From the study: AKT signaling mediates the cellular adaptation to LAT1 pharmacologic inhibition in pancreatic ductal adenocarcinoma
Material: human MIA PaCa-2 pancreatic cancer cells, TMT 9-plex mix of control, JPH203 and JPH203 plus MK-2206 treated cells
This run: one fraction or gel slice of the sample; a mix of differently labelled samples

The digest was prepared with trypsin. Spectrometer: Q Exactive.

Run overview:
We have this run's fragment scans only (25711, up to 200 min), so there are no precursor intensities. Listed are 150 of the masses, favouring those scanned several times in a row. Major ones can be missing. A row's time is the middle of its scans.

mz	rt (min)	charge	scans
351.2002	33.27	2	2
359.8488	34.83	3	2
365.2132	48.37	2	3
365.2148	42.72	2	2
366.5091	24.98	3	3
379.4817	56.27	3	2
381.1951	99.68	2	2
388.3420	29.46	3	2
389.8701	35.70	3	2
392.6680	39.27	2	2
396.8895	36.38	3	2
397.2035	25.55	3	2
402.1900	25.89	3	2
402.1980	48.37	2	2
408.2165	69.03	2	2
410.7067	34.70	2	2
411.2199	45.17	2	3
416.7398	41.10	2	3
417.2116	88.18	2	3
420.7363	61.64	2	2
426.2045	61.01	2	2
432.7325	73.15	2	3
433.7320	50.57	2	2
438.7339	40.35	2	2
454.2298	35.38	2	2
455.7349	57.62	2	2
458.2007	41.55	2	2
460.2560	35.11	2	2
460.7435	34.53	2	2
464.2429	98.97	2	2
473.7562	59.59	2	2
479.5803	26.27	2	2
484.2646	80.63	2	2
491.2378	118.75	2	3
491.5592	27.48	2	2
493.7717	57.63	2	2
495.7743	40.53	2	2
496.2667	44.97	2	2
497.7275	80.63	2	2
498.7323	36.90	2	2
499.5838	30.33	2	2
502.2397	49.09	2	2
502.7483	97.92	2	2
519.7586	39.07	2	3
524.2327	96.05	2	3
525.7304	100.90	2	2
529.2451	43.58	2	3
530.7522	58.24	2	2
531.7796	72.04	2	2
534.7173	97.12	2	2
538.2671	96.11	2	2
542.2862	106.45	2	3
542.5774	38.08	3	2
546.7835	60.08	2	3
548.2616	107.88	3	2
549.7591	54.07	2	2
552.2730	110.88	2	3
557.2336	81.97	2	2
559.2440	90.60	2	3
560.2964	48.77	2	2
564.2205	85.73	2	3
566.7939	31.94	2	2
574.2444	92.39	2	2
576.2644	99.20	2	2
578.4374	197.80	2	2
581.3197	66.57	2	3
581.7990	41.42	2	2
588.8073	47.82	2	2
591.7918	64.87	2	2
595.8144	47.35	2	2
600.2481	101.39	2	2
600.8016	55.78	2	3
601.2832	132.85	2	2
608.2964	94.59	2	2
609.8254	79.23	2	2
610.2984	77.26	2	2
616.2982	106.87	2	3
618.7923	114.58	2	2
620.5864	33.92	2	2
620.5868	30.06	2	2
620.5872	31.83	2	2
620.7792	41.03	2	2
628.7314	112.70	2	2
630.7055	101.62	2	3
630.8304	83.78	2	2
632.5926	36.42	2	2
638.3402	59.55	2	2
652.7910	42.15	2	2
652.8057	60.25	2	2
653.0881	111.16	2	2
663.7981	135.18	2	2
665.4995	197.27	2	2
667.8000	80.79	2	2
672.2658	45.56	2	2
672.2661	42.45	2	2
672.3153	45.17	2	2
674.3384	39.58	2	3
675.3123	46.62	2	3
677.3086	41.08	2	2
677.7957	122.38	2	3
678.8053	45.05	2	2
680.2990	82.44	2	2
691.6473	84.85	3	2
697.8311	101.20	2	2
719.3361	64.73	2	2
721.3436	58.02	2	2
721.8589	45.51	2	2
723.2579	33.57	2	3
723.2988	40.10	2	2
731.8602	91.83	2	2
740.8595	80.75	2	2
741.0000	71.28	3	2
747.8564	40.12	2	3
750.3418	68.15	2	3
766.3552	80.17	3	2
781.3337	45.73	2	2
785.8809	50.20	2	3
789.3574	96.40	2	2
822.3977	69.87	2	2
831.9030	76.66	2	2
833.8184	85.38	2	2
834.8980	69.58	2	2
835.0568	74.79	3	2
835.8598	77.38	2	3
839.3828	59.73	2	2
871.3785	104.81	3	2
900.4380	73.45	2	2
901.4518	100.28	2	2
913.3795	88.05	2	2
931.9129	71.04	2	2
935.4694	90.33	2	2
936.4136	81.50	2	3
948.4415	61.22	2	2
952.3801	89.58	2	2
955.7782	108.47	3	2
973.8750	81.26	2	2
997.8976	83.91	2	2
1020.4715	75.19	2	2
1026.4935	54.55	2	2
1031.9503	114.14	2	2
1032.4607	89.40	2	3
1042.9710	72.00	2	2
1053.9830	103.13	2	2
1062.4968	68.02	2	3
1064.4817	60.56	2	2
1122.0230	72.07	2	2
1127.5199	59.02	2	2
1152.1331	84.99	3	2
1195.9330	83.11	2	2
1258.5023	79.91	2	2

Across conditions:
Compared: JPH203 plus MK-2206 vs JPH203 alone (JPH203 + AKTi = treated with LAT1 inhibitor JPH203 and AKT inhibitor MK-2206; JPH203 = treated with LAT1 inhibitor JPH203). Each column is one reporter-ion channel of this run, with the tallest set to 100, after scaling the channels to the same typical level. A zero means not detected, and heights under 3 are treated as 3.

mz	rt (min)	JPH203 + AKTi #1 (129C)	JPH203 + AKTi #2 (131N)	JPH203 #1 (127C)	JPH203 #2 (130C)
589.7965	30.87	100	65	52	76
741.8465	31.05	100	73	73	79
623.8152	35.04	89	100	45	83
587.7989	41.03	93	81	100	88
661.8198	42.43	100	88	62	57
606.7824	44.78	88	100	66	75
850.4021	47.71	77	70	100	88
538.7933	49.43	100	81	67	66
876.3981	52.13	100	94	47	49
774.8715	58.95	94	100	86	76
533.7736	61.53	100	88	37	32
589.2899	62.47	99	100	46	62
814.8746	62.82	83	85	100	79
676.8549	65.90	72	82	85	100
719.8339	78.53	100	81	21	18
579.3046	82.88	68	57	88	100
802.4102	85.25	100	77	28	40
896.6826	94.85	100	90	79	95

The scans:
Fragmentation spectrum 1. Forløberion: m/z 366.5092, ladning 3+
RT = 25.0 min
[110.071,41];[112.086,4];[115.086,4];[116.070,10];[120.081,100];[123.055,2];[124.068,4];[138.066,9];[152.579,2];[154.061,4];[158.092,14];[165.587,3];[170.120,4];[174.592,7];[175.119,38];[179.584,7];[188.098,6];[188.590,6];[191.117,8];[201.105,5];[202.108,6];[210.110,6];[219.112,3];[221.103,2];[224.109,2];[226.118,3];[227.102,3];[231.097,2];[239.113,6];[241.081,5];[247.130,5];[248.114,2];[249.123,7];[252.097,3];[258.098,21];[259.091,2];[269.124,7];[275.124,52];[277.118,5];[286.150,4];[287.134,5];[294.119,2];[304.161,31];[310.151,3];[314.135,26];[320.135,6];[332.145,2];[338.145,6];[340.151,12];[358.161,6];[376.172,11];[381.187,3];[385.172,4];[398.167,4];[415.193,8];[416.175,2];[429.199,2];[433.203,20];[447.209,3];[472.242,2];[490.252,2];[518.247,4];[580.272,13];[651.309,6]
Annotated peaks: 175.12 y1 +R | 304.16 y2 +E | 433.20 y3 +E | 580.27 y4 +F | 651.31 y5 +A | 275.12 b2 +HH | 138.07 b2 2+ | 376.17 b3 +T | 188.59 b3 2+ | 447.21 b4 +A | 224.11 b4 2+ | 518.25 b5 +A | 158.09 y1-NH3 | 286.15 y2-H2O | 287.13 y2-NH3 | 415.19 y3-H2O | 416.18 y3-NH3 | 358.16 b3-H2O | 179.58 b3-H2O 2+ | 429.20 b4-H2O | 247.13 a2 | 490.25 a5 | 191.12 internal-AF-CO | 219.11 internal-AF | 221.10 internal-HT-H2O | 231.10 internal-EE-CO | 239.11 internal-HT | 241.08 internal-EE-H2O | 249.12 internal-FE-CO | 259.09 internal-EE | 277.12 internal-FE | 310.15 internal-HTA | 381.19 internal-HTAA | 110.07 H immonium | 112.09 R-NH3 immonium | 120.08 F immonium
Sequence: HHTAAFEER
Match confidence: 0.99
Other possibilities: none close
Protein: Plectin (PLEC, Q15149)

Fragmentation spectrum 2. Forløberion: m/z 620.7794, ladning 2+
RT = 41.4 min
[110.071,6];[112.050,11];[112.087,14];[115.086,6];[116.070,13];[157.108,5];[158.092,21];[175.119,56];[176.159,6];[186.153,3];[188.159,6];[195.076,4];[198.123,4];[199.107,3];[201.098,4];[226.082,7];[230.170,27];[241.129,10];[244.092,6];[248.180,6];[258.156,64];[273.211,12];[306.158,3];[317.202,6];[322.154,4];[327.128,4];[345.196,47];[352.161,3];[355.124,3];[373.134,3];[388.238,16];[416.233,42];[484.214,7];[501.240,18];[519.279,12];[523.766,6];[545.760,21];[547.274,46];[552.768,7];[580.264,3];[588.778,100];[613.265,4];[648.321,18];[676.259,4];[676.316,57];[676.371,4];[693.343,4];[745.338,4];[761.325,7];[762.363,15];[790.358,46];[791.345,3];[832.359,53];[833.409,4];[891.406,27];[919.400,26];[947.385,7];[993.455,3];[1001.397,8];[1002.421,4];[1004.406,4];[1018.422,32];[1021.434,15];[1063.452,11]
Annotated peaks: 175.12 y1 +R | 322.15 y2 +M[+15.9949] | 345.20 b1 +[+229.1629]-D | 416.23 b2 +A | 547.27 b3 +M | 676.32 b4 +E | 790.36 b5 +N | 919.40 b6 +E | 157.11 y1-H2O | 158.09 y1-NH3 | 258.16 y2-CH4SO | 501.24 y4-CH4SO | 761.33 y6-CH4SO | 832.36 y7-CH4SO | 317.20 a1 | 388.24 a2 | 519.28 a3 | 648.32 a4 | 762.36 a5 | 891.41 a6 | 588.78 precursor-CH4SO 2+ | 355.12 internal-ENE-H2O | 373.13 internal-ENE | 112.09 R-NH3 immonium | 230.17 whole tag
Sequence: [+229.1629]-DAMENEM[+15.9949]R
Match confidence: 0.99
Other possibilities: none close
Protein: MICOS complex subunit MIC60 (IMMT, Q16891)

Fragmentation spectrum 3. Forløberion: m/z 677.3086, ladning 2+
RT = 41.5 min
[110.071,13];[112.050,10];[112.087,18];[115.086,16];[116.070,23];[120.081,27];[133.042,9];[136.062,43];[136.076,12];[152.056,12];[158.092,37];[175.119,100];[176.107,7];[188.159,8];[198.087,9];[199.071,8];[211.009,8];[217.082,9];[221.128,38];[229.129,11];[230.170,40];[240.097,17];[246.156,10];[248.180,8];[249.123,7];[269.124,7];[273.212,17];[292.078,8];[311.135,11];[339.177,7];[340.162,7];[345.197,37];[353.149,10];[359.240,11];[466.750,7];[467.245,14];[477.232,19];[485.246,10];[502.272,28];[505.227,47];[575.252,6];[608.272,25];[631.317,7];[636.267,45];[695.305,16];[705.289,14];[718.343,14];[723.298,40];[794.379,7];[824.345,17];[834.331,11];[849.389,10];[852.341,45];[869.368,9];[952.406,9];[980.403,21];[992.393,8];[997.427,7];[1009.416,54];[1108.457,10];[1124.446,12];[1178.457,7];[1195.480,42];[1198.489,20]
Annotated peaks: 175.12 y1 +R | 246.16 y2 +A | 502.27 y4 +QQ | 631.32 y5 +E | 718.34 y6 +S | 849.39 y7 +M | 1009.42 y8 +C[+57.0215] | 345.20 b1 +[+229.1629]-D | 505.23 b2 +C[+57.0215] | 636.27 b3 +M | 723.30 b4 +S | 852.34 b5 +E | 980.40 b6 +Q | 1108.46 b7 +Q | 158.09 y1-NH3 | 229.13 y2-NH3 | 485.25 y4-NH3 | 992.39 y8-NH3 | 705.29 b4-H2O | 834.33 b5-H2O | 477.23 a2 | 608.27 a3 | 695.31 a4 | 824.35 a5 | 952.41 a6 | 199.07 internal-SE-H2O | 217.08 internal-SE | 292.08 internal-C[+57.0215]M | 112.09 R-NH3 immonium | 133.04 C(cam) immonium | 230.17 whole tag
Sequence: [+229.1629]-DC[+57.0215]MSEQQAR
Match confidence: 0.99
Other possibilities: none close
Protein: Cytochrome c oxidase assembly factor 4 homolog, mitochondrial (COA4, Q9NYJ1)

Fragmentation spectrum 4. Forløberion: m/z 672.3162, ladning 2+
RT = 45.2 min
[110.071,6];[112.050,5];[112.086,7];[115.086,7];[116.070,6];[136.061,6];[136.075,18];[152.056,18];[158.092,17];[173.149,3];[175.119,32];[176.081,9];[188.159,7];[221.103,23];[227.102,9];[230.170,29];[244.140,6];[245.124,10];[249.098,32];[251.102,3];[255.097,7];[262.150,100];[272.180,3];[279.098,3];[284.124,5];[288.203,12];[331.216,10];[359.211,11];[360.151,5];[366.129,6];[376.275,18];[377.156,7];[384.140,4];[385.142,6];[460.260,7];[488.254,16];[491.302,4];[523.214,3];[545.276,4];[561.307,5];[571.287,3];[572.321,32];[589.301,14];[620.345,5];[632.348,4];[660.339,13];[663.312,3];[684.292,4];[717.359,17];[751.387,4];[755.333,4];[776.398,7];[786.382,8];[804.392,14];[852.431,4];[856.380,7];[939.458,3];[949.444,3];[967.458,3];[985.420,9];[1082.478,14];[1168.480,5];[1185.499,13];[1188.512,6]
Annotated peaks: 175.12 y1 +R | 262.15 y2 +S | 684.29 y6 | 755.33 y7 +A | 856.38 y8 +T | 985.42 y9 +E | 359.21 b1 +[+229.1629]-E | 488.25 b2 +E | 589.30 b3 +T | 660.34 b4 +A | 717.36 b5 +G | 804.39 b6 +S | 967.46 b7 +Y | 1082.48 b8 +D | 158.09 y1-NH3 | 244.14 y2-H2O | 245.12 y2-NH3 | 360.15 y3-NH3 | 523.21 y4-NH3 | 571.29 b3-H2O | 786.38 b6-H2O | 949.44 b7-H2O | 331.22 a1 | 460.26 a2 | 561.31 a3 | 632.35 a4 | 776.40 a6 | 939.46 a7 | 663.31 precursor-H2O 2+ | 251.10 internal-SY | 279.10 internal-YD | 366.13 internal-SYD | 112.09 R-NH3 immonium | 136.08 Y immonium | 230.17 whole tag
Sequence: [+229.1629]-EETAGSYDSR
Match confidence: 0.99
Other possibilities: none close
Protein: Protein diaphanous homolog 1 (DIAPH1, O60610)

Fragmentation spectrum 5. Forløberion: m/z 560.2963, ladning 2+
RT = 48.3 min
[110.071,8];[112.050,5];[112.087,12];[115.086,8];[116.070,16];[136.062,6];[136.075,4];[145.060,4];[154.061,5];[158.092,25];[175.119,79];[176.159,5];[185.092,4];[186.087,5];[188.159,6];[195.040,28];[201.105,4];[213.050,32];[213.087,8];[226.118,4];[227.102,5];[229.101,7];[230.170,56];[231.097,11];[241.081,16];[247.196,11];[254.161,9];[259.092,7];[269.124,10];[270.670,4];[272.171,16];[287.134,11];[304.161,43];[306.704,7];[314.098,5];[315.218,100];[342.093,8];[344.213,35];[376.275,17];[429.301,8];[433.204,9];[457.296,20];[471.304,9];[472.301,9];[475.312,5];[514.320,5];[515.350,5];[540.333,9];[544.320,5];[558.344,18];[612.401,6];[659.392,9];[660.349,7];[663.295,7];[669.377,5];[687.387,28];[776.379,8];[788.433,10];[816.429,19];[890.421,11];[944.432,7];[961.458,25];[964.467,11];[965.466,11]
Annotated peaks: 175.12 y1 +R | 304.16 y2 +E | 433.20 y3 +E | 663.30 y5 +TE | 776.38 y6 +L | 344.21 b1 +[+229.1629]-N | 457.30 b2 +L | 558.34 b3 +T | 687.39 b4 +E | 816.43 b5 +E | 158.09 y1-NH3 | 287.13 y2-NH3 | 540.33 b3-H2O | 669.38 b4-H2O | 429.30 a2 | 659.39 a4 | 788.43 a5 | 112.09 R-NH3 immonium | 230.17 whole tag
Sequence: [+229.1629]-NLTEEER
Match confidence: 0.98
Other possibilities: none close
Protein: Microfibrillar-associated protein 1 (MFAP1, P55081)

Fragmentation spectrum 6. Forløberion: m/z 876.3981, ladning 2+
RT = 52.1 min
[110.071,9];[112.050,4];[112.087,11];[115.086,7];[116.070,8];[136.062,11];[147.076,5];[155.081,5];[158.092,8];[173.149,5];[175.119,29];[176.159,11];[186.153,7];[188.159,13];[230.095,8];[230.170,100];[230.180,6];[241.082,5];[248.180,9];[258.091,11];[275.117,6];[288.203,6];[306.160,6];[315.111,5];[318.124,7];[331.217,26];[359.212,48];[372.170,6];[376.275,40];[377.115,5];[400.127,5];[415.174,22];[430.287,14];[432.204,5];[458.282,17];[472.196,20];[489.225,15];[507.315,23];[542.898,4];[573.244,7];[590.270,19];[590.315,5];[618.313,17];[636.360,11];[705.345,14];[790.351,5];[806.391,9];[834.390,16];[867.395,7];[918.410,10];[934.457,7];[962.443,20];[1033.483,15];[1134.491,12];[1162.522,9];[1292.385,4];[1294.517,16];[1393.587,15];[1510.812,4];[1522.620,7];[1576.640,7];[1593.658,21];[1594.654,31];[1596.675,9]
Annotated peaks: 175.12 y1 +R | 432.20 y3 +PC[+57.0215] | 489.23 y4 +G | 590.27 y5 +T | 790.35 y7 +AE | 918.41 y8 +Q | 1134.49 y10 +SE | 1294.52 y11 +C[+57.0215] | 1393.59 y12 +V | 359.21 b1 +[+229.1629]-E | 458.28 b2 +V | 618.31 b3 +C[+57.0215] | 705.35 b4 +S | 834.39 b5 +E | 962.44 b6 +Q | 1033.48 b7 +A | 1162.52 b8 +E | 158.09 y1-NH3 | 318.12 y2-NH3 | 415.17 y3-NH3 | 472.20 y4-NH3 | 573.24 y5-NH3 | 331.22 a1 | 430.29 a2 | 590.32 a3 | 806.39 a5 | 934.46 a6 | 867.40 precursor-H2O 2+ | 155.08 internal-GP | 230.10 internal-PC[+57.0215]-CO | 258.09 internal-PC[+57.0215] | 315.11 internal-GPC[+57.0215] | 377.12 internal-C[+57.0215]SE | 112.09 R-NH3 immonium | 230.17 whole tag
Sequence: [+229.1629]-EVC[+57.0215]SEQAETGPC[+57.0215]R
Match confidence: 0.99
Other possibilities: none close
Protein: Amyloid-beta precursor protein (APP, P05067)

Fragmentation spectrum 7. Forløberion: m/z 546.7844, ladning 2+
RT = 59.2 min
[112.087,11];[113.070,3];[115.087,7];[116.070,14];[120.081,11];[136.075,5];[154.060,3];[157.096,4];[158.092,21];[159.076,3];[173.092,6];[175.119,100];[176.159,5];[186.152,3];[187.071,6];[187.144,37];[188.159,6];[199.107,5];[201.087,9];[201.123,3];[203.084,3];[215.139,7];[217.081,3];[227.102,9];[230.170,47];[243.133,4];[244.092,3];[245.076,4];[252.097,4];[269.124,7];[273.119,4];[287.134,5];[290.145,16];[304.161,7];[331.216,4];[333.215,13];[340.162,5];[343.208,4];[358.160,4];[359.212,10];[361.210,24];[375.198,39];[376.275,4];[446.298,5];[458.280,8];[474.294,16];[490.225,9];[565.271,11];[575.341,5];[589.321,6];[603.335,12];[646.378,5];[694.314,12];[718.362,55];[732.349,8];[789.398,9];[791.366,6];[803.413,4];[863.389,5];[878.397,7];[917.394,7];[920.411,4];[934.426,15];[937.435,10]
Annotated peaks: 175.12 y1 +R | 304.16 y2 +E | 375.20 y3 +A | 490.23 y4 +D | 732.35 y6 +IE | 361.21 b1 +[+229.1629]-M | 474.29 b2 +I | 603.34 b3 +E | 718.36 b4 +D | 789.40 b5 +A | 158.09 y1-NH3 | 287.13 y2-NH3 | 333.22 a1 | 446.30 a2 | 575.34 a3 | 159.08 internal-DA-CO | 173.09 internal-AE-CO | 187.07 internal-DA | 201.09 internal-AE | 215.14 internal-IE-CO | 217.08 internal-ED-CO | 243.13 internal-IE | 245.08 internal-ED | 358.16 internal-IED | 112.09 R-NH3 immonium | 230.17 whole tag
Sequence: [+229.1629]-MIEDAER
Match confidence: 0.98
Other possibilities: none close
Protein: Cystathionine beta-synthase (CBS, P35520)

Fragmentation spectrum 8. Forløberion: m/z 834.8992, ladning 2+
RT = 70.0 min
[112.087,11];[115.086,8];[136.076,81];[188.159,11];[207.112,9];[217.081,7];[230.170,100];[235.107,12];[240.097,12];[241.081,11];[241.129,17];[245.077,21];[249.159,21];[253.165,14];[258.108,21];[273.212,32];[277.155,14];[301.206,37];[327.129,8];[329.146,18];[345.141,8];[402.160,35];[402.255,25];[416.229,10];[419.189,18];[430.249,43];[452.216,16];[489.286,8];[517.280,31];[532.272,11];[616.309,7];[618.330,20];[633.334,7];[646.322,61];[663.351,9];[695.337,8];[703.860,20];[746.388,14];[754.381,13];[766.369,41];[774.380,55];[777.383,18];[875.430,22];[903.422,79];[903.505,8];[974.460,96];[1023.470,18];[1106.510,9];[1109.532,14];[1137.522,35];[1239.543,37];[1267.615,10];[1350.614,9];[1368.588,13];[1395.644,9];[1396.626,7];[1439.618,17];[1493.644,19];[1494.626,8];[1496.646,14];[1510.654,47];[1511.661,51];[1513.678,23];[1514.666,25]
Annotated peaks: 419.19 y3 +RED | 532.27 y4 +L | 695.34 y5 +Y | 766.37 y6 +A | 1023.47 y8 +QE | 1239.54 y10 +SE | 1368.59 y11 +E | 301.21 b1 +[+229.1629]-A | 430.25 b2 +E | 517.28 b3 +S | 646.32 b4 +E | 774.38 b5 +Q | 903.42 b6 +E | 974.46 b7 +A | 1137.52 b8 +Y | 703.86 b10 2+ +LR | 245.08 y2-H2O | 402.16 y3-NH3 | 273.21 a1 | 402.26 a2 | 489.29 a3 | 618.33 a4 | 746.39 a5 | 875.43 a6 | 1109.53 a8 | 207.11 internal-AY-CO | 217.08 internal-ES | 235.11 internal-AY | 240.10 internal-EQ-H2O | 249.16 internal-YL-CO | 258.11 internal-EQ | 277.16 internal-YL | 327.13 internal-SEQ-H2O | 329.15 internal-QEA | 345.14 internal-SEQ | 112.09 R-NH3 immonium | 136.08 Y immonium | 230.17 whole tag
Sequence: [+229.1629]-AESEQEAYLRED
Match confidence: 0.99
Other possibilities: none close
Protein: Diablo IAP-binding mitochondrial protein (DIABLO, Q9NR28)

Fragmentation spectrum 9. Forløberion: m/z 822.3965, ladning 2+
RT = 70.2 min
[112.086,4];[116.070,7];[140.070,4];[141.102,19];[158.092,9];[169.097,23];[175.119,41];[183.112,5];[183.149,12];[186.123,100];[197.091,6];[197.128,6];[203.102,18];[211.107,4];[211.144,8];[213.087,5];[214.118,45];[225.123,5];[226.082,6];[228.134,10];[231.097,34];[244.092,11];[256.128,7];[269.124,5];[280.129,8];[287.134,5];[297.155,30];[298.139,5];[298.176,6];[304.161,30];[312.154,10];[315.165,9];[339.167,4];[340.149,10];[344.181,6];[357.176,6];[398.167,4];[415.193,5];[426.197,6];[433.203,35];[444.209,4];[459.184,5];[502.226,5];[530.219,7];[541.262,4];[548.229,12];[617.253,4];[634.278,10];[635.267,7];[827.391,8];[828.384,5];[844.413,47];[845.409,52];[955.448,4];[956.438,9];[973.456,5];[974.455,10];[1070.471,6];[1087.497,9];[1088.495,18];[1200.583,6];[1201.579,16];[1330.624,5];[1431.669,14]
Annotated peaks: 175.12 y1 +R | 304.16 y2 +E | 433.20 y3 +E | 634.28 y5 +SN | 844.41 y7 +PL | 973.46 y8 +E | 1087.50 y9 +N | 1200.58 y10 +L | 214.12 b2 +NV | 315.17 b3 +T | 444.21 b4 +E | 158.09 y1-NH3 | 287.13 y2-NH3 | 415.19 y3-H2O | 530.22 y4-NH3 | 617.25 y5-NH3 | 827.39 y7-NH3 | 955.45 y8-H2O | 956.44 y8-NH3 | 1070.47 y9-NH3 | 197.09 b2-NH3 | 297.16 b3-H2O | 298.14 b3-NH3 | 426.20 b4-H2O | 186.12 a2 | 183.15 internal-PL-CO | 203.10 internal-TE-CO | 211.14 internal-PL | 213.09 internal-TE-H2O | 226.08 internal-NE-H2O | 228.13 internal-LN | 231.10 internal-TE | 244.09 internal-NE | 298.18 internal-PLS | 339.17 internal-ELN-H2O | 344.18 internal-TEL | 357.18 internal-ELN | 541.26 internal-PLSNE | 112.09 R-NH3 immonium
Sequence: NVTELNEPLSNEER
Match confidence: 0.99
Other possibilities: none close
Protein: 14-3-3 protein gamma (YWHAG, P61981)

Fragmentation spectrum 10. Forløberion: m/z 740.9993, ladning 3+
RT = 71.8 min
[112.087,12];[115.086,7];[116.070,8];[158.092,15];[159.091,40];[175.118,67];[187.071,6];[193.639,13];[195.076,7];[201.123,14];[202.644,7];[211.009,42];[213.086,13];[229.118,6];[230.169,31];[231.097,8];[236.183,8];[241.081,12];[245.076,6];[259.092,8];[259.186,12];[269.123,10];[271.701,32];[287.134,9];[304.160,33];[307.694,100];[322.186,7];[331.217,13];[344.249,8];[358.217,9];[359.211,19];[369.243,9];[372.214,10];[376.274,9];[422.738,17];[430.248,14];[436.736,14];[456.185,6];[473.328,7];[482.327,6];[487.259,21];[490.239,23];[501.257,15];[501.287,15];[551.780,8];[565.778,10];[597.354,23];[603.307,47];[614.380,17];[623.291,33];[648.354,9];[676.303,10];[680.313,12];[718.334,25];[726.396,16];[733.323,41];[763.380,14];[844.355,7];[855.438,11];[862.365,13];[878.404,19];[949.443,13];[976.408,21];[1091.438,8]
Annotated peaks: 175.12 y1 +R | 304.16 y2 +E | 490.24 y3 +W | 676.30 y5 +GE | 733.32 y6 +G | 862.37 y7 +E | 976.41 y8 +N | 1091.44 y9 +D | 193.64 b1 2+ +[+229.1629]-R | 614.38 b3 +LD | 307.69 b3 2+ | 372.21 b4 2+ +E | 436.74 b5 2+ +E | 501.26 b6 2+ +E | 565.78 b7 2+ +E | 623.29 b8 2+ +D | 680.31 b9 2+ +N | 158.09 y1-NH3 | 287.13 y2-NH3 | 844.36 y7-H2O | 482.33 b2-NH3 | 597.35 b3-NH3 | 726.40 b4-NH3 | 855.44 b5-NH3 | 187.07 internal-EG | 201.12 internal-LD-CO | 229.12 internal-LD | 231.10 internal-EE-CO | 241.08 internal-EE-H2O | 245.08 internal-DE | 259.09 internal-EE | 112.09 R-NH3 immonium | 159.09 W immonium | 230.17 whole tag
Sequence: [+229.1629]-RLDEEEEDNEGGEWER
Match confidence: 0.99
Other possibilities: none close
Protein: Eukaryotic translation initiation factor 3 subunit C (EIF3C, Q99613)

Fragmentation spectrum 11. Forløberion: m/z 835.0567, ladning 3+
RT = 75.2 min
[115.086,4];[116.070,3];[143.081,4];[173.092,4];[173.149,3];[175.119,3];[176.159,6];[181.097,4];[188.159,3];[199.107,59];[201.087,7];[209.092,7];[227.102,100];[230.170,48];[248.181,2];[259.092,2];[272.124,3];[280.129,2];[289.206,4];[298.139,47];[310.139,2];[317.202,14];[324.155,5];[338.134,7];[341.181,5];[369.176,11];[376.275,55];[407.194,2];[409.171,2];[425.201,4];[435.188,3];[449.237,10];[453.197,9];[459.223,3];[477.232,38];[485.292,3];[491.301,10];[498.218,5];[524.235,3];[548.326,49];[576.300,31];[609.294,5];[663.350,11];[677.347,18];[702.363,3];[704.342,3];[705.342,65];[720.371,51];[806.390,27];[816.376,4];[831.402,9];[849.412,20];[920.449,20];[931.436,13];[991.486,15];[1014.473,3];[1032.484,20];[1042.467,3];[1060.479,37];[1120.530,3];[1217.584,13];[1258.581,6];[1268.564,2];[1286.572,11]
Annotated peaks: 376.28 y1 +K[+229.1629] | 491.30 y2 +D | 548.33 y3 +G | 663.35 y4 +D | 720.37 y5 +G | 849.41 y6 +E | 920.45 y7 +A | 991.49 y8 +A | 1120.53 y9 +E | 1217.58 y10 +P | 609.29 y10 2+ | 317.20 b1 +[+229.1629]-S | 477.23 b2 +C[+57.0215] | 576.30 b3 +V | 705.34 b4 +E | 931.44 b6 +EP | 1060.48 b7 +E | 1286.57 b9 +PE | 702.36 y5-H2O | 831.40 y6-H2O | 459.22 b2-H2O | 816.38 b5-H2O | 1042.47 b7-H2O | 1268.56 b9-H2O | 289.21 a1 | 449.24 a2 | 677.35 a4 | 1032.48 a7 | 1258.58 a9 | 115.09 internal-AA-CO | 143.08 internal-AA | 173.09 internal-EA-CO | 199.11 internal-EP-CO | 201.09 internal-EA | 209.09 internal-EP-H2O | 227.10 internal-EP | 259.09 internal-EE | 272.12 internal-EAA | 280.13 internal-PEA-H2O | 298.14 internal-PEA | 324.16 internal-PEP | 369.18 internal-PEAA | 453.20 internal-EPEP | 498.22 internal-PEAAE | 524.24 internal-PEPEA | 230.17 whole tag
Sequence: [+229.1629]-SC[+57.0215]VEEPEPEPEAAEGDGDK[+229.1629]
Match confidence: 0.99
Other possibilities: none close
Protein: Hepatoma-derived growth factor (HDGF, P51858)

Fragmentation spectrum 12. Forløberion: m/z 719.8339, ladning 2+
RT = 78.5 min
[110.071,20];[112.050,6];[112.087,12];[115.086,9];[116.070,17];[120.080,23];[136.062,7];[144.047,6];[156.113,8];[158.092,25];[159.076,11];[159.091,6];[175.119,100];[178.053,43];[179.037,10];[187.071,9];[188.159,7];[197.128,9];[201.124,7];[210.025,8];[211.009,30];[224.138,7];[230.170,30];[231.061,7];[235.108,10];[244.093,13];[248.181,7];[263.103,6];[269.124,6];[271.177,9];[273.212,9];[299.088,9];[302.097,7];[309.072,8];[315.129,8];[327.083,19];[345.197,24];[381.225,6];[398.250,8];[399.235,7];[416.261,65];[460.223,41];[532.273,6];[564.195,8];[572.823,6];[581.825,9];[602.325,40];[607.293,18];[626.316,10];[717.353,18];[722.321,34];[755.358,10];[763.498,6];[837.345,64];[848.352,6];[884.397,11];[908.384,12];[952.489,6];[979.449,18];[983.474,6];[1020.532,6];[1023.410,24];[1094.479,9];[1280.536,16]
Annotated peaks: 175.12 y1 +R | 416.26 y3 +QL | 602.33 y5 +AD | 717.35 y6 +D | 979.45 y8 +FD | 1094.48 y9 +D | 345.20 b1 +[+229.1629]-D | 460.22 b2 +D | 607.29 b3 +F | 722.32 b4 +D | 837.35 b5 +D | 908.38 b6 +A | 1023.41 b7 +D | 158.09 y1-NH3 | 271.18 y2-NH3 | 398.25 y3-H2O | 399.24 y3-NH3 | 159.08 internal-DA-CO | 187.07 internal-DA | 231.06 internal-DD | 235.11 internal-DF-CO | 244.09 internal-DQ | 263.10 internal-DF | 302.10 internal-DDA | 315.13 internal-ADQ | 112.09 R-NH3 immonium | 120.08 F immonium | 230.17 whole tag
Sequence: [+229.1629]-DDFDDADQLR
Match confidence: 0.99
Other possibilities: none close
Protein: NEDD4 family-interacting protein 1 (NDFIP1, Q9BT67)

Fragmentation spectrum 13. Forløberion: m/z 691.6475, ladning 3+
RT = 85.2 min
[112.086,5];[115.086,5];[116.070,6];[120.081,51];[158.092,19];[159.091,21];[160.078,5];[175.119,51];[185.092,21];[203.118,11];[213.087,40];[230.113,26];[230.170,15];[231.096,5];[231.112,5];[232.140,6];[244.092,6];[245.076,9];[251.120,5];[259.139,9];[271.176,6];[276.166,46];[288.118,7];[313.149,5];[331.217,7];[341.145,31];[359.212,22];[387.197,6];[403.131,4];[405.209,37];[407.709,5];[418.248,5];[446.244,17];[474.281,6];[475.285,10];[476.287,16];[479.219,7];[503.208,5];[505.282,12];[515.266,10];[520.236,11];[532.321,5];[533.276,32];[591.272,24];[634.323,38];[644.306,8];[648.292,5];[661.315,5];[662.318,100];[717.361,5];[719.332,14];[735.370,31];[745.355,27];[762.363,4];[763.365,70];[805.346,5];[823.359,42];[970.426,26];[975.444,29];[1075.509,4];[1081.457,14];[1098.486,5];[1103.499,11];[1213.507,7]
Annotated peaks: 175.12 y1 +R | 276.17 y2 +T | 405.21 y3 +E | 520.24 y4 +D | 591.27 y5 +A | 823.36 y7 +MT | 970.43 y8 +F | 1098.49 y9 +Q | 1213.51 y10 +D | 359.21 b1 +[+229.1629]-E | 446.24 b2 +S | 533.28 b3 +S | 662.32 b4 +E | 763.37 b5 +T | 975.44 b7 +PD | 1103.50 b8 +Q | 158.09 y1-NH3 | 259.14 y2-NH3 | 387.20 y3-H2O | 503.21 y4-NH3 | 805.35 y7-H2O | 1081.46 y9-NH3 | 515.27 b3-H2O | 644.31 b4-H2O | 745.36 b5-H2O | 331.22 a1 | 418.25 a2 | 505.28 a3 | 634.32 a4 | 735.37 a5 | 1075.51 a8 | 185.09 internal-PD-CO | 213.09 internal-PD | 231.10 internal-ET | 244.09 internal-DQ | 245.08 internal-DE | 288.12 internal-TAD | 341.15 internal-PDQ | 112.09 R-NH3 immonium | 120.08 F immonium | 230.17 whole tag
Sequence: [+229.1629]-ESSETPDQFMTADETR
Match confidence: 0.99
Other possibilities: none close
Protein: CD44 antigen (CD44, P16070)

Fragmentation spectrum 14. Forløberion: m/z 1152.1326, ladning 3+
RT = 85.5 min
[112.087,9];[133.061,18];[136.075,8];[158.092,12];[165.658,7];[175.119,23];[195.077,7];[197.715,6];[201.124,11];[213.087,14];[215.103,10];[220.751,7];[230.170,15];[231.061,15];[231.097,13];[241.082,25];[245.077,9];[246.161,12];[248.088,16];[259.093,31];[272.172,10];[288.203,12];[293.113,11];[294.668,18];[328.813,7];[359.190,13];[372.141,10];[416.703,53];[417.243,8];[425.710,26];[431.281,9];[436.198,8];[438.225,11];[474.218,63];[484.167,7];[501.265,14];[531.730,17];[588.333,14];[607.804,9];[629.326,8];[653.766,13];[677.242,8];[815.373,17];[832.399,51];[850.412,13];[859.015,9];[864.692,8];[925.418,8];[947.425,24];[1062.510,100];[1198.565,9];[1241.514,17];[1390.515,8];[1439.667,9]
Annotated peaks: 133.06 y1 +N | 248.09 y2 +D | 588.33 b3 +[+229.1629]-SRD | 294.67 b3 2+ | 359.19 b4 2+ +E | 832.40 b5 +D | 416.70 b5 2+ | 947.43 b6 +N[+0.9840] | 474.22 b6 2+ | 531.73 b7 2+ +D | 653.77 b9 2+ +ED | 231.06 y2-NH3 | 815.37 b5-NH3 | 112.09 R-NH3 immonium | 230.17 whole tag
Sequence: [+229.1629]-SRDEDN[+0.9840]DEDEERLEEEEQNEEEEVDN
Match confidence: 0.90
Other possibilities: none close
Protein: DNA polymerase epsilon subunit 3 (POLE3, Q9NRF9)

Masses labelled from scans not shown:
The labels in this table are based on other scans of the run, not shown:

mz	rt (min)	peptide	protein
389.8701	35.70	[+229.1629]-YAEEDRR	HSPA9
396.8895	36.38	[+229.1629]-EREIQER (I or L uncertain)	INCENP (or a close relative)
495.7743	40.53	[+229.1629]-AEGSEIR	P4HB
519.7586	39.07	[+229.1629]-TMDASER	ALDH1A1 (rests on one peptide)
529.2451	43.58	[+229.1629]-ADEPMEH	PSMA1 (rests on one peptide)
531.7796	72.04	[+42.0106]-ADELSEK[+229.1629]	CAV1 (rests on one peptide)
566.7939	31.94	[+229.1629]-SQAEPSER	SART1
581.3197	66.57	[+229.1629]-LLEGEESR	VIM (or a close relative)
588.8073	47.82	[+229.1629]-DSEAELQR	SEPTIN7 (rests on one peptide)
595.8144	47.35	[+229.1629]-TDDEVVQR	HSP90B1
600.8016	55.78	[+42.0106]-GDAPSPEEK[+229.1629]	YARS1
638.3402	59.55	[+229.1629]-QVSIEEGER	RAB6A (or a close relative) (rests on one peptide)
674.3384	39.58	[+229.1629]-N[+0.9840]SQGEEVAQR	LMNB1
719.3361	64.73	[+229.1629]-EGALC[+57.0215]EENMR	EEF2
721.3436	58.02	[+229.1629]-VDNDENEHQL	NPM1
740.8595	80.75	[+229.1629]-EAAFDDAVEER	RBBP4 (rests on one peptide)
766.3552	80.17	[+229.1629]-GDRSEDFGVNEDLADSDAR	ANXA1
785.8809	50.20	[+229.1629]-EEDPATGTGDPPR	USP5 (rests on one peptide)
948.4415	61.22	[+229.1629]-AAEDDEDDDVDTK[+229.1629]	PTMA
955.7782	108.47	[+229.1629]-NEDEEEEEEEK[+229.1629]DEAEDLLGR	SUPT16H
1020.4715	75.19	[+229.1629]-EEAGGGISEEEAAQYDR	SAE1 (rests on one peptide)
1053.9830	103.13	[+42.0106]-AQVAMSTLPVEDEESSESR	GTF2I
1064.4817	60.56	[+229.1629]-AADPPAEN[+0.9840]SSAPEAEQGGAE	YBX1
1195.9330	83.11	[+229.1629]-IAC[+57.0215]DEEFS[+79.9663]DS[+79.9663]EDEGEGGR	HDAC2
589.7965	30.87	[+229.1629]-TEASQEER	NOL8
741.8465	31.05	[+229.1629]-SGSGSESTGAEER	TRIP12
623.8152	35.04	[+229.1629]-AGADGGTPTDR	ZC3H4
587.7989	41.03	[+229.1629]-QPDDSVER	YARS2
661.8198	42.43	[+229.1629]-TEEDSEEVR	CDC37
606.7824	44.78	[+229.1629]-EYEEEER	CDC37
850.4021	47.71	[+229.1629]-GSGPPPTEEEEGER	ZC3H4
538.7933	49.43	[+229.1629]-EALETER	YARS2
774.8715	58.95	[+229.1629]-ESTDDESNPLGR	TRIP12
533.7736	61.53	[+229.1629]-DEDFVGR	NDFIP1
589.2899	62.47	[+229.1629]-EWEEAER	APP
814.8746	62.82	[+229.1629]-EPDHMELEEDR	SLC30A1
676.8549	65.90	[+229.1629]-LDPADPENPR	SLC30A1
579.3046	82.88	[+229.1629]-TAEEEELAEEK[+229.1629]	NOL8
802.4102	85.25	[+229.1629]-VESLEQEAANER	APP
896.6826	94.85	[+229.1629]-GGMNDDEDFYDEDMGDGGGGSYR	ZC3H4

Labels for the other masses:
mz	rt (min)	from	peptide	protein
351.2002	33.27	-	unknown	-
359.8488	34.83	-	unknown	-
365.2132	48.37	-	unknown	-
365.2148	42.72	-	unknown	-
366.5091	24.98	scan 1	HHTAAFEER	PLEC
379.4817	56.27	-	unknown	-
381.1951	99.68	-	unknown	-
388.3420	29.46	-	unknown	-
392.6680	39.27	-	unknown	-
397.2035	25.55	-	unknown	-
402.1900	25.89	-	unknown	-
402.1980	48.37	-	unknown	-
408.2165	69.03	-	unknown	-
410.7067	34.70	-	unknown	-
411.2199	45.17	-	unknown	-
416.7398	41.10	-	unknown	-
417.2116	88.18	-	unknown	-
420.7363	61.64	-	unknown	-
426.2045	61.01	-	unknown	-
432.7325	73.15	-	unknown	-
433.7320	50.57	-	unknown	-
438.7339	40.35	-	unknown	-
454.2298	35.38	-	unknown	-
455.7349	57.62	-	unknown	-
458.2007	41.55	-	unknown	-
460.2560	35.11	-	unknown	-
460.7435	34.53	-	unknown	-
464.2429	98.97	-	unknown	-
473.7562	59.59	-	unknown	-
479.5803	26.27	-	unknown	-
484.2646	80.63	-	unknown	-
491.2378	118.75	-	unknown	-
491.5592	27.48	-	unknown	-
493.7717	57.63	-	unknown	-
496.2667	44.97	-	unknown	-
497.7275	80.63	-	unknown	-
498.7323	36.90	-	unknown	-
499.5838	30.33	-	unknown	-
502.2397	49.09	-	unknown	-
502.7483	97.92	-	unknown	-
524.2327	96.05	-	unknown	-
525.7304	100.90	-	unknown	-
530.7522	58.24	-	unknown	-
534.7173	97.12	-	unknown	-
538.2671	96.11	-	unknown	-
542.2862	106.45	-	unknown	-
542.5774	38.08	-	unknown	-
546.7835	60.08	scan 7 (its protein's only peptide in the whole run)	[+229.1629]-MIEDAER	CBS (rests on one peptide)
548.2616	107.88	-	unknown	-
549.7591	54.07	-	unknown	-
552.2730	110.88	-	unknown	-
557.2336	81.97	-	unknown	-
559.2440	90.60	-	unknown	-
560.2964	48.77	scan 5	[+229.1629]-NLTEEER	MFAP1
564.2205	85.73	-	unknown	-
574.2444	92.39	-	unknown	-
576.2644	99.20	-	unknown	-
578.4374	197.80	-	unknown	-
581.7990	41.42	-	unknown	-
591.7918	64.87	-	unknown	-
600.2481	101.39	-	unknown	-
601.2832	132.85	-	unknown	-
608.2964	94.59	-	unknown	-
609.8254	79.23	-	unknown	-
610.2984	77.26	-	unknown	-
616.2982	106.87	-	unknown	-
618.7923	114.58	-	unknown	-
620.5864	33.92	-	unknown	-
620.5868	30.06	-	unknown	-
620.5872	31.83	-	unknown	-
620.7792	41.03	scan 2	[+229.1629]-DAMENEM[+15.9949]R	IMMT
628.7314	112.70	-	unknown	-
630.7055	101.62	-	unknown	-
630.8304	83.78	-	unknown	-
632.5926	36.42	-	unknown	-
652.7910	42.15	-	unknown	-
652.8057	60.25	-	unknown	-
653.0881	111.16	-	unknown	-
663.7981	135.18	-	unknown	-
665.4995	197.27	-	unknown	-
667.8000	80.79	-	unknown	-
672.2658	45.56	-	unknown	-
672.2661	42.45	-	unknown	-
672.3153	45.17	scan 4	[+229.1629]-EETAGSYDSR	DIAPH1
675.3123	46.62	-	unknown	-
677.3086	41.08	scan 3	[+229.1629]-DC[+57.0215]MSEQQAR	COA4
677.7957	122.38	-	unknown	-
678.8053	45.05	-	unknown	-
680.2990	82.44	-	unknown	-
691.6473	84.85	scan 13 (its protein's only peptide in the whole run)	[+229.1629]-ESSETPDQFMTADETR	CD44 (rests on one peptide)
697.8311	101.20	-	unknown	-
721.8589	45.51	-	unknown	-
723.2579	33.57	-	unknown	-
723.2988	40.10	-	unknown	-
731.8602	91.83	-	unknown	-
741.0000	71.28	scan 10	[+229.1629]-RLDEEEEDNEGGEWER	EIF3C
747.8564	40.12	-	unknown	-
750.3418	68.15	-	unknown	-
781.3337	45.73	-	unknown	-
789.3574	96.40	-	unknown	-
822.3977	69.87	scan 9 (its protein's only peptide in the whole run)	NVTELNEPLSNEER	YWHAG (rests on one peptide)
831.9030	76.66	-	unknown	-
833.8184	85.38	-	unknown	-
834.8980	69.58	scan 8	[+229.1629]-AESEQEAYLRED	DIABLO
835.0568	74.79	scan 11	[+229.1629]-SC[+57.0215]VEEPEPEPEAAEGDGDK[+229.1629]	HDGF
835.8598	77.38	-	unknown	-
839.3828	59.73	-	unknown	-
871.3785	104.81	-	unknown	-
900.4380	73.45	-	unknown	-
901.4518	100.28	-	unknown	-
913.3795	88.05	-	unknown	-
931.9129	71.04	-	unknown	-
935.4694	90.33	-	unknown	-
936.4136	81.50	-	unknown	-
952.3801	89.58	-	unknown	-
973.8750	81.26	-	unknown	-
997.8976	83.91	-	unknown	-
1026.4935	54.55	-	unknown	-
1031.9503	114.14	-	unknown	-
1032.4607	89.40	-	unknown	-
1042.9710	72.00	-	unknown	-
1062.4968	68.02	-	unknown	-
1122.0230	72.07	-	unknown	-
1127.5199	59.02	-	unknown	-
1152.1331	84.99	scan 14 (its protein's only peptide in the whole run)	[+229.1629]-SRDEDN[+0.9840]DEDEERLEEEEQNEEEEVDN	POLE3 (rests on one peptide)
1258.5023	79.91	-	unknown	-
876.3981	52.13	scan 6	[+229.1629]-EVC[+57.0215]SEQAETGPC[+57.0215]R	APP
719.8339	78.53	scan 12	[+229.1629]-DDFDDADQLR	NDFIP1

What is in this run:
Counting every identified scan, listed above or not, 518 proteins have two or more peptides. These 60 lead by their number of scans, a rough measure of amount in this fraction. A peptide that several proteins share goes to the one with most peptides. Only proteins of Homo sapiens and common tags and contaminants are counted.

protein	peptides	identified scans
Plectin (PLEC, Q15149)	39	49
Eukaryotic translation initiation factor 3 subunit A (EIF3A, Q14152)	26	43
Vimentin (VIM, P08670)	13	37
Prothymosin alpha (PTMA, P06454)	6	34
Y-box-binding protein 1 (YBX1, P67809)	7	28
Tubulin alpha-1A chain (TUBA1A, Q71U36) (or a close relative)	7	23
Myosin-10 (MYH10, P35580)	13	22
Prelamin-A/C (LMNA, P02545)	8	22
Nucleophosmin (NPM1, P06748)	10	21
Calnexin (CANX, P27824)	7	21
Heat shock protein HSP 90-alpha (HSP90AA1, P07900)	7	20
Lamin-B1 (LMNB1, P20700)	6	19
Annexin A1 (ANXA1, P04083)	3	19
Myosin-9 (MYH9, P35579)	10	17
Lamin-B2 (LMNB2, Q03252)	9	17
Heterogeneous nuclear ribonucleoprotein K (HNRNPK, P61978)	6	17
RNA-binding protein 25 (RBM25, P49756)	13	16
Heterogeneous nuclear ribonucleoproteins A2/B1 (HNRNPA2B1, P22626)	6	16
Polyadenylate-binding protein 1 (PABPC1, P11940) (or a close relative)	5	16
Heat shock protein HSP 90-beta (HSP90AB1, P08238)	5	16
RNA-binding protein Raly (RALY, Q9UKM9)	2	16
Tubulin alpha-1C chain (TUBA1C, Q9BQE3)	3	15
Eukaryotic translation initiation factor 2 subunit 1 (EIF2S1, P05198)	5	14
Hepatoma-derived growth factor (HDGF, P51858)	6	13
S-phase kinase-associated protein 1 (SKP1, P63208)	4	13
Pre-mRNA-splicing factor ATP-dependent RNA helicase PRP16 (DHX38, Q92620)	9	12
Eukaryotic translation initiation factor 4B (EIF4B, P23588)	8	12
Endoplasmin (HSP90B1, P14625)	7	12
Nucleolin (NCL, P19338)	7	12
Transitional endoplasmic reticulum ATPase (VCP, P55072)	5	12
Eukaryotic translation initiation factor 3 subunit C (EIF3C, Q99613)	4	12
FACT complex subunit SPT16 (SUPT16H, Q9Y5B9)	4	12
Cytoplasmic dynein 1 heavy chain 1 (DYNC1H1, Q14204)	7	11
Pinin (PNN, Q9H307)	7	11
Isoform 2 of Tropomyosin alpha-3 chain (TPM3, P06753-2)	7	11
Nuclear mitotic apparatus protein 1 (NUMA1, Q14980)	6	11
Protein-glutamine gamma-glutamyltransferase 2 (TGM2, P21980)	5	11
Thyroid hormone receptor-associated protein 3 (THRAP3, Q9Y2W1)	4	11
14-3-3 protein theta (YWHAQ, P27348)	4	11
Eukaryotic translation initiation factor 3 subunit B (EIF3B, P55884)	3	11
Small nuclear ribonucleoprotein F (SNRPF, P62306)	2	11
14-3-3 protein epsilon (YWHAE, P62258)	2	11
Protein AHNAK2 (AHNAK2, Q8IVF2)	9	10
Vinculin (VCL, P18206)	9	10
Ubiquitin carboxyl-terminal hydrolase 39 (USP39, Q53GS9)	7	10
Hepatoma-derived growth factor-related protein 2 (HDGFL2, Q7Z4V5)	7	10
Pre-mRNA-processing factor 6 (PRPF6, O94906)	5	10
Eukaryotic translation initiation factor 4 gamma 1 (EIF4G1, Q04637)	5	10
Nuclear ubiquitous casein and cyclin-dependent kinase substrate 1 (NUCKS1, Q9H1E3)	4	10
60S ribosomal export protein NMD3 (NMD3, Q96D46)	4	10
Protein disulfide-isomerase A4 (PDIA4, P13667)	4	10
Stress-70 protein, mitochondrial (HSPA9, P38646)	3	10
Exportin-2 (CSE1L, P55060)	3	10
Nucleobindin-2 (NUCB2, P80303)	2	10
26S proteasome non-ATPase regulatory subunit 3 (PSMD3, O43242)	2	10
Peptidyl-prolyl cis-trans isomerase FKBP4 (FKBP4, Q02790)	2	10
DNA-dependent protein kinase catalytic subunit (PRKDC, P78527)	7	9
17S U2 SnRNP complex component HTATSF1 (HTATSF1, O43719)	7	9
Talin-1 (TLN1, Q9Y490)	6	9
Transportin-1 (TNPO1, Q92973)	5	9

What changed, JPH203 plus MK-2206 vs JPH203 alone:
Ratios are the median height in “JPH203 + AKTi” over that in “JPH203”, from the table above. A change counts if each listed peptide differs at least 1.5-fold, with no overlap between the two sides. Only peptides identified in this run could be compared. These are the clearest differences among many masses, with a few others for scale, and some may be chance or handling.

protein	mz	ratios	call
NEDD4 family-interacting protein 1 (NDFIP1, Q9BT67)	719.8339, 533.7736	4.6, 2.7	more in JPH203 + AKTi
Amyloid-beta precursor protein (APP, P05067)	876.3981, 802.4102, 589.2899	2.02, 2.6, 1.8	more in JPH203 + AKTi
Hsp90 co-chaperone Cdc37 (CDC37, Q16543)	661.8198, 606.7824	1.6, 1.3	not clearly different
E3 ubiquitin-protein ligase TRIP12 (TRIP12, Q14669)	774.8715, 741.8465	1.2, 1.1	not clearly different
Tyrosine--tRNA ligase, mitochondrial (YARS2, Q9Y2Z4)	587.7989, 538.7933	0.93, 1.4	not clearly different
Zinc finger CCCH domain-containing protein 4 (ZC3H4, Q9UPT8)	850.4021, 896.6826, 623.8152	0.78, 1.1, 1.48	not clearly different
Nucleolar protein 8 (NOL8, Q76FK4)	589.7965, 579.3046	1.3, 0.66	not clearly different
Proton-coupled zinc antiporter SLC30A1 (SLC30A1, Q9Y6M5)	814.8746, 676.8549	0.94, 0.83	not clearly different

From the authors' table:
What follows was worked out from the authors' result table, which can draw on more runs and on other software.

# Human MIA PaCa-2 pancreatic cancer cells: proteome change from adding the AKT inhibitor MK-2206 to LAT1 inhibition

In this experiment pancreatic cancer cells given the LAT1 inhibitor JPH203 also received MK-2206, an allosteric inhibitor of AKT. They were compared with cells given JPH203 alone. AKT is a kinase downstream of PI3K that supports growth, nutrient uptake and lipid synthesis, and blocking it is expected to undo part of the cells' adaptation to amino acid limitation.

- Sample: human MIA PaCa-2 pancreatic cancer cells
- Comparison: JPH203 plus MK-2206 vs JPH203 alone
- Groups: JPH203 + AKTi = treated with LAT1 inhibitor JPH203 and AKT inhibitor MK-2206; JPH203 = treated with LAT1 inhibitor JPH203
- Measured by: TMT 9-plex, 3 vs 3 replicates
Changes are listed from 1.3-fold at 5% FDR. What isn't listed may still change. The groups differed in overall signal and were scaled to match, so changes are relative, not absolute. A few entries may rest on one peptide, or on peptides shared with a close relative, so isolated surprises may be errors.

Of 6065 proteins tested, 106 were higher and 19 lower in “JPH203 + AKTi” than in “JPH203”.

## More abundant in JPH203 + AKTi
gene_name	fold_change	consistent_replicates
APOD	3.3×	3/3
SYNE1	2.8×	3/3
NBR1	2.8×	3/3
SREBF2	2.8×	3/3
PATJ	2.7×	3/3
SCD	2.7×	3/3
LRP10	2.6×	3/3
SLC16A6	2.5×	3/3
TMEM59	2.5×	3/3
SLC20A1	2.4×	3/3
NDFIP1	2.3×	3/3
APOE	2.3×	3/3
SLC38A2	2.2×	3/3
ITM2B	2.2×	3/3
MT1E	2.1×	3/3
SLC2A12	2.1×	3/3
SERINC3	2.1×	3/3
CAMK2D	2×	3/3
MT2A	2×	3/3
MAP1LC3B	2×	3/3
APLP2	1.9×	3/3
SQSTM1	1.9×	3/3
AREG	1.8×	3/3
LAPTM4A	1.8×	3/3
CRIM1	1.8×	3/3
APP	1.8×	3/3
ATP11A	1.8×	3/3
SERINC1	1.8×	3/3
ATP5MC1	1.8×	3/3
NCOA4	1.8×	3/3
SERINC5	1.7×	3/3
NME2P1	1.7×	3/3
TFE3	1.7×	3/3
CCPG1	1.7×	3/3
WNK2	1.7×	3/3
SPINT2	1.6×	3/3
RAB22A	1.6×	3/3
SH3BP5L	1.6×	3/3
PDCD4	1.6×	3/3
NPDC1	1.6×	3/3
SLC2A3	1.6×	3/3
SDCBP	1.6×	3/3
TAX1BP1	1.6×	3/3
FZD6	1.6×	3/3
LDLR	1.6×	3/3
RNF14	1.5×	3/3
HMOX1	1.5×	3/3
PTTG1IP	1.5×	3/3
SRGN	1.5×	3/3
TTN	1.5×	3/3
IFIT3	1.5×	3/3
TMEM185B	1.5×	3/3
PTMA	1.5×	3/3
VGF	1.5×	3/3
MAGED1	1.5×	3/3
CTSL	1.5×	3/3
TBC1D17	1.5×	3/3
CD63	1.5×	3/3
UGCG	1.5×	3/3
CHMP2B	1.5×	3/3
NECTIN2	1.4×	3/3
SNX16	1.4×	3/3
GRN	1.4×	3/3
SKA2	1.4×	3/3
MT1A	1.4×	3/3
CDC7	1.4×	3/3
MT1M	1.4×	3/3
JAK1	1.4×	3/3
TAF11L2	1.4×	3/3
HMGN4	1.4×	3/3
SEZ6L2	1.4×	3/3
TMSB4X	1.4×	3/3
ADCY7	1.4×	3/3
UAP1L1	1.4×	3/3
WDR11	1.4×	3/3
TSPAN3	1.4×	3/3
WWP2	1.4×	3/3
C3	1.4×	3/3
IDI1	1.4×	3/3
PFKFB2	1.4×	3/3
SNX17	1.4×	3/3
SH3BGRL3	1.4×	3/3
TPMT	1.4×	3/3
SH3BP5	1.4×	3/3
PRNP	1.4×	3/3
PRKAR1A	1.3×	3/3
TUBA1A	1.3×	3/3
GNPDA1	1.3×	3/3
SERPINB8	1.3×	3/3
RNF149	1.3×	3/3
WBP2	1.3×	3/3
CLDN11	1.3×	3/3
GOLGA7	1.3×	3/3
VAMP5	1.3×	3/3
ATP6V1G1	1.3×	3/3
sp_TRFL_HUMAN_	1.3×	3/3
GRK6	1.3×	3/3
TSPAN11	1.3×	3/3
PBXIP1	1.3×	3/3
WASHC2A	1.3×	3/3
S100A4	1.3×	3/3
S100A13	1.3×	3/3
SRGAP1	1.3×	3/3
ANXA6	1.3×	3/3
ZCCHC9	1.3×	3/3
FDFT1	1.3×	3/3

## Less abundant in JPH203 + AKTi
symbol	fold_change	consistent_replicates
CENATAC	2×	3/3
CDCA5	1.6×	3/3
UBE2H	1.5×	3/3
LIMA1	1.4×	3/3
DNMT1	1.4×	3/3
MT-ATP6	1.4×	3/3
HELLS	1.4×	3/3
COA4	1.4×	3/3
ATAD2	1.4×	3/3
FAM111B	1.3×	3/3
SLC7A5	1.3×	3/3
ZNHIT6	1.3×	3/3
MPC2	1.3×	3/3
CLN5	1.3×	3/3
ECE1	1.3×	3/3
RIOX2	1.3×	3/3
PIP5K1A	1.3×	3/3
NSA2	1.3×	3/3
SEC61A1	1.3×	3/3

Proteins of autophagy and cargo recognition rise with the added AKT inhibitor, including LC3B, SQSTM1/p62 and NBR1, together with many membrane and endolysosomal proteins. SREBF2 and stearoyl-CoA desaturase also rise. A rise in LC3B and p62 together can mean either more autophagy or blocked autophagic turnover, so these values alone do not show which.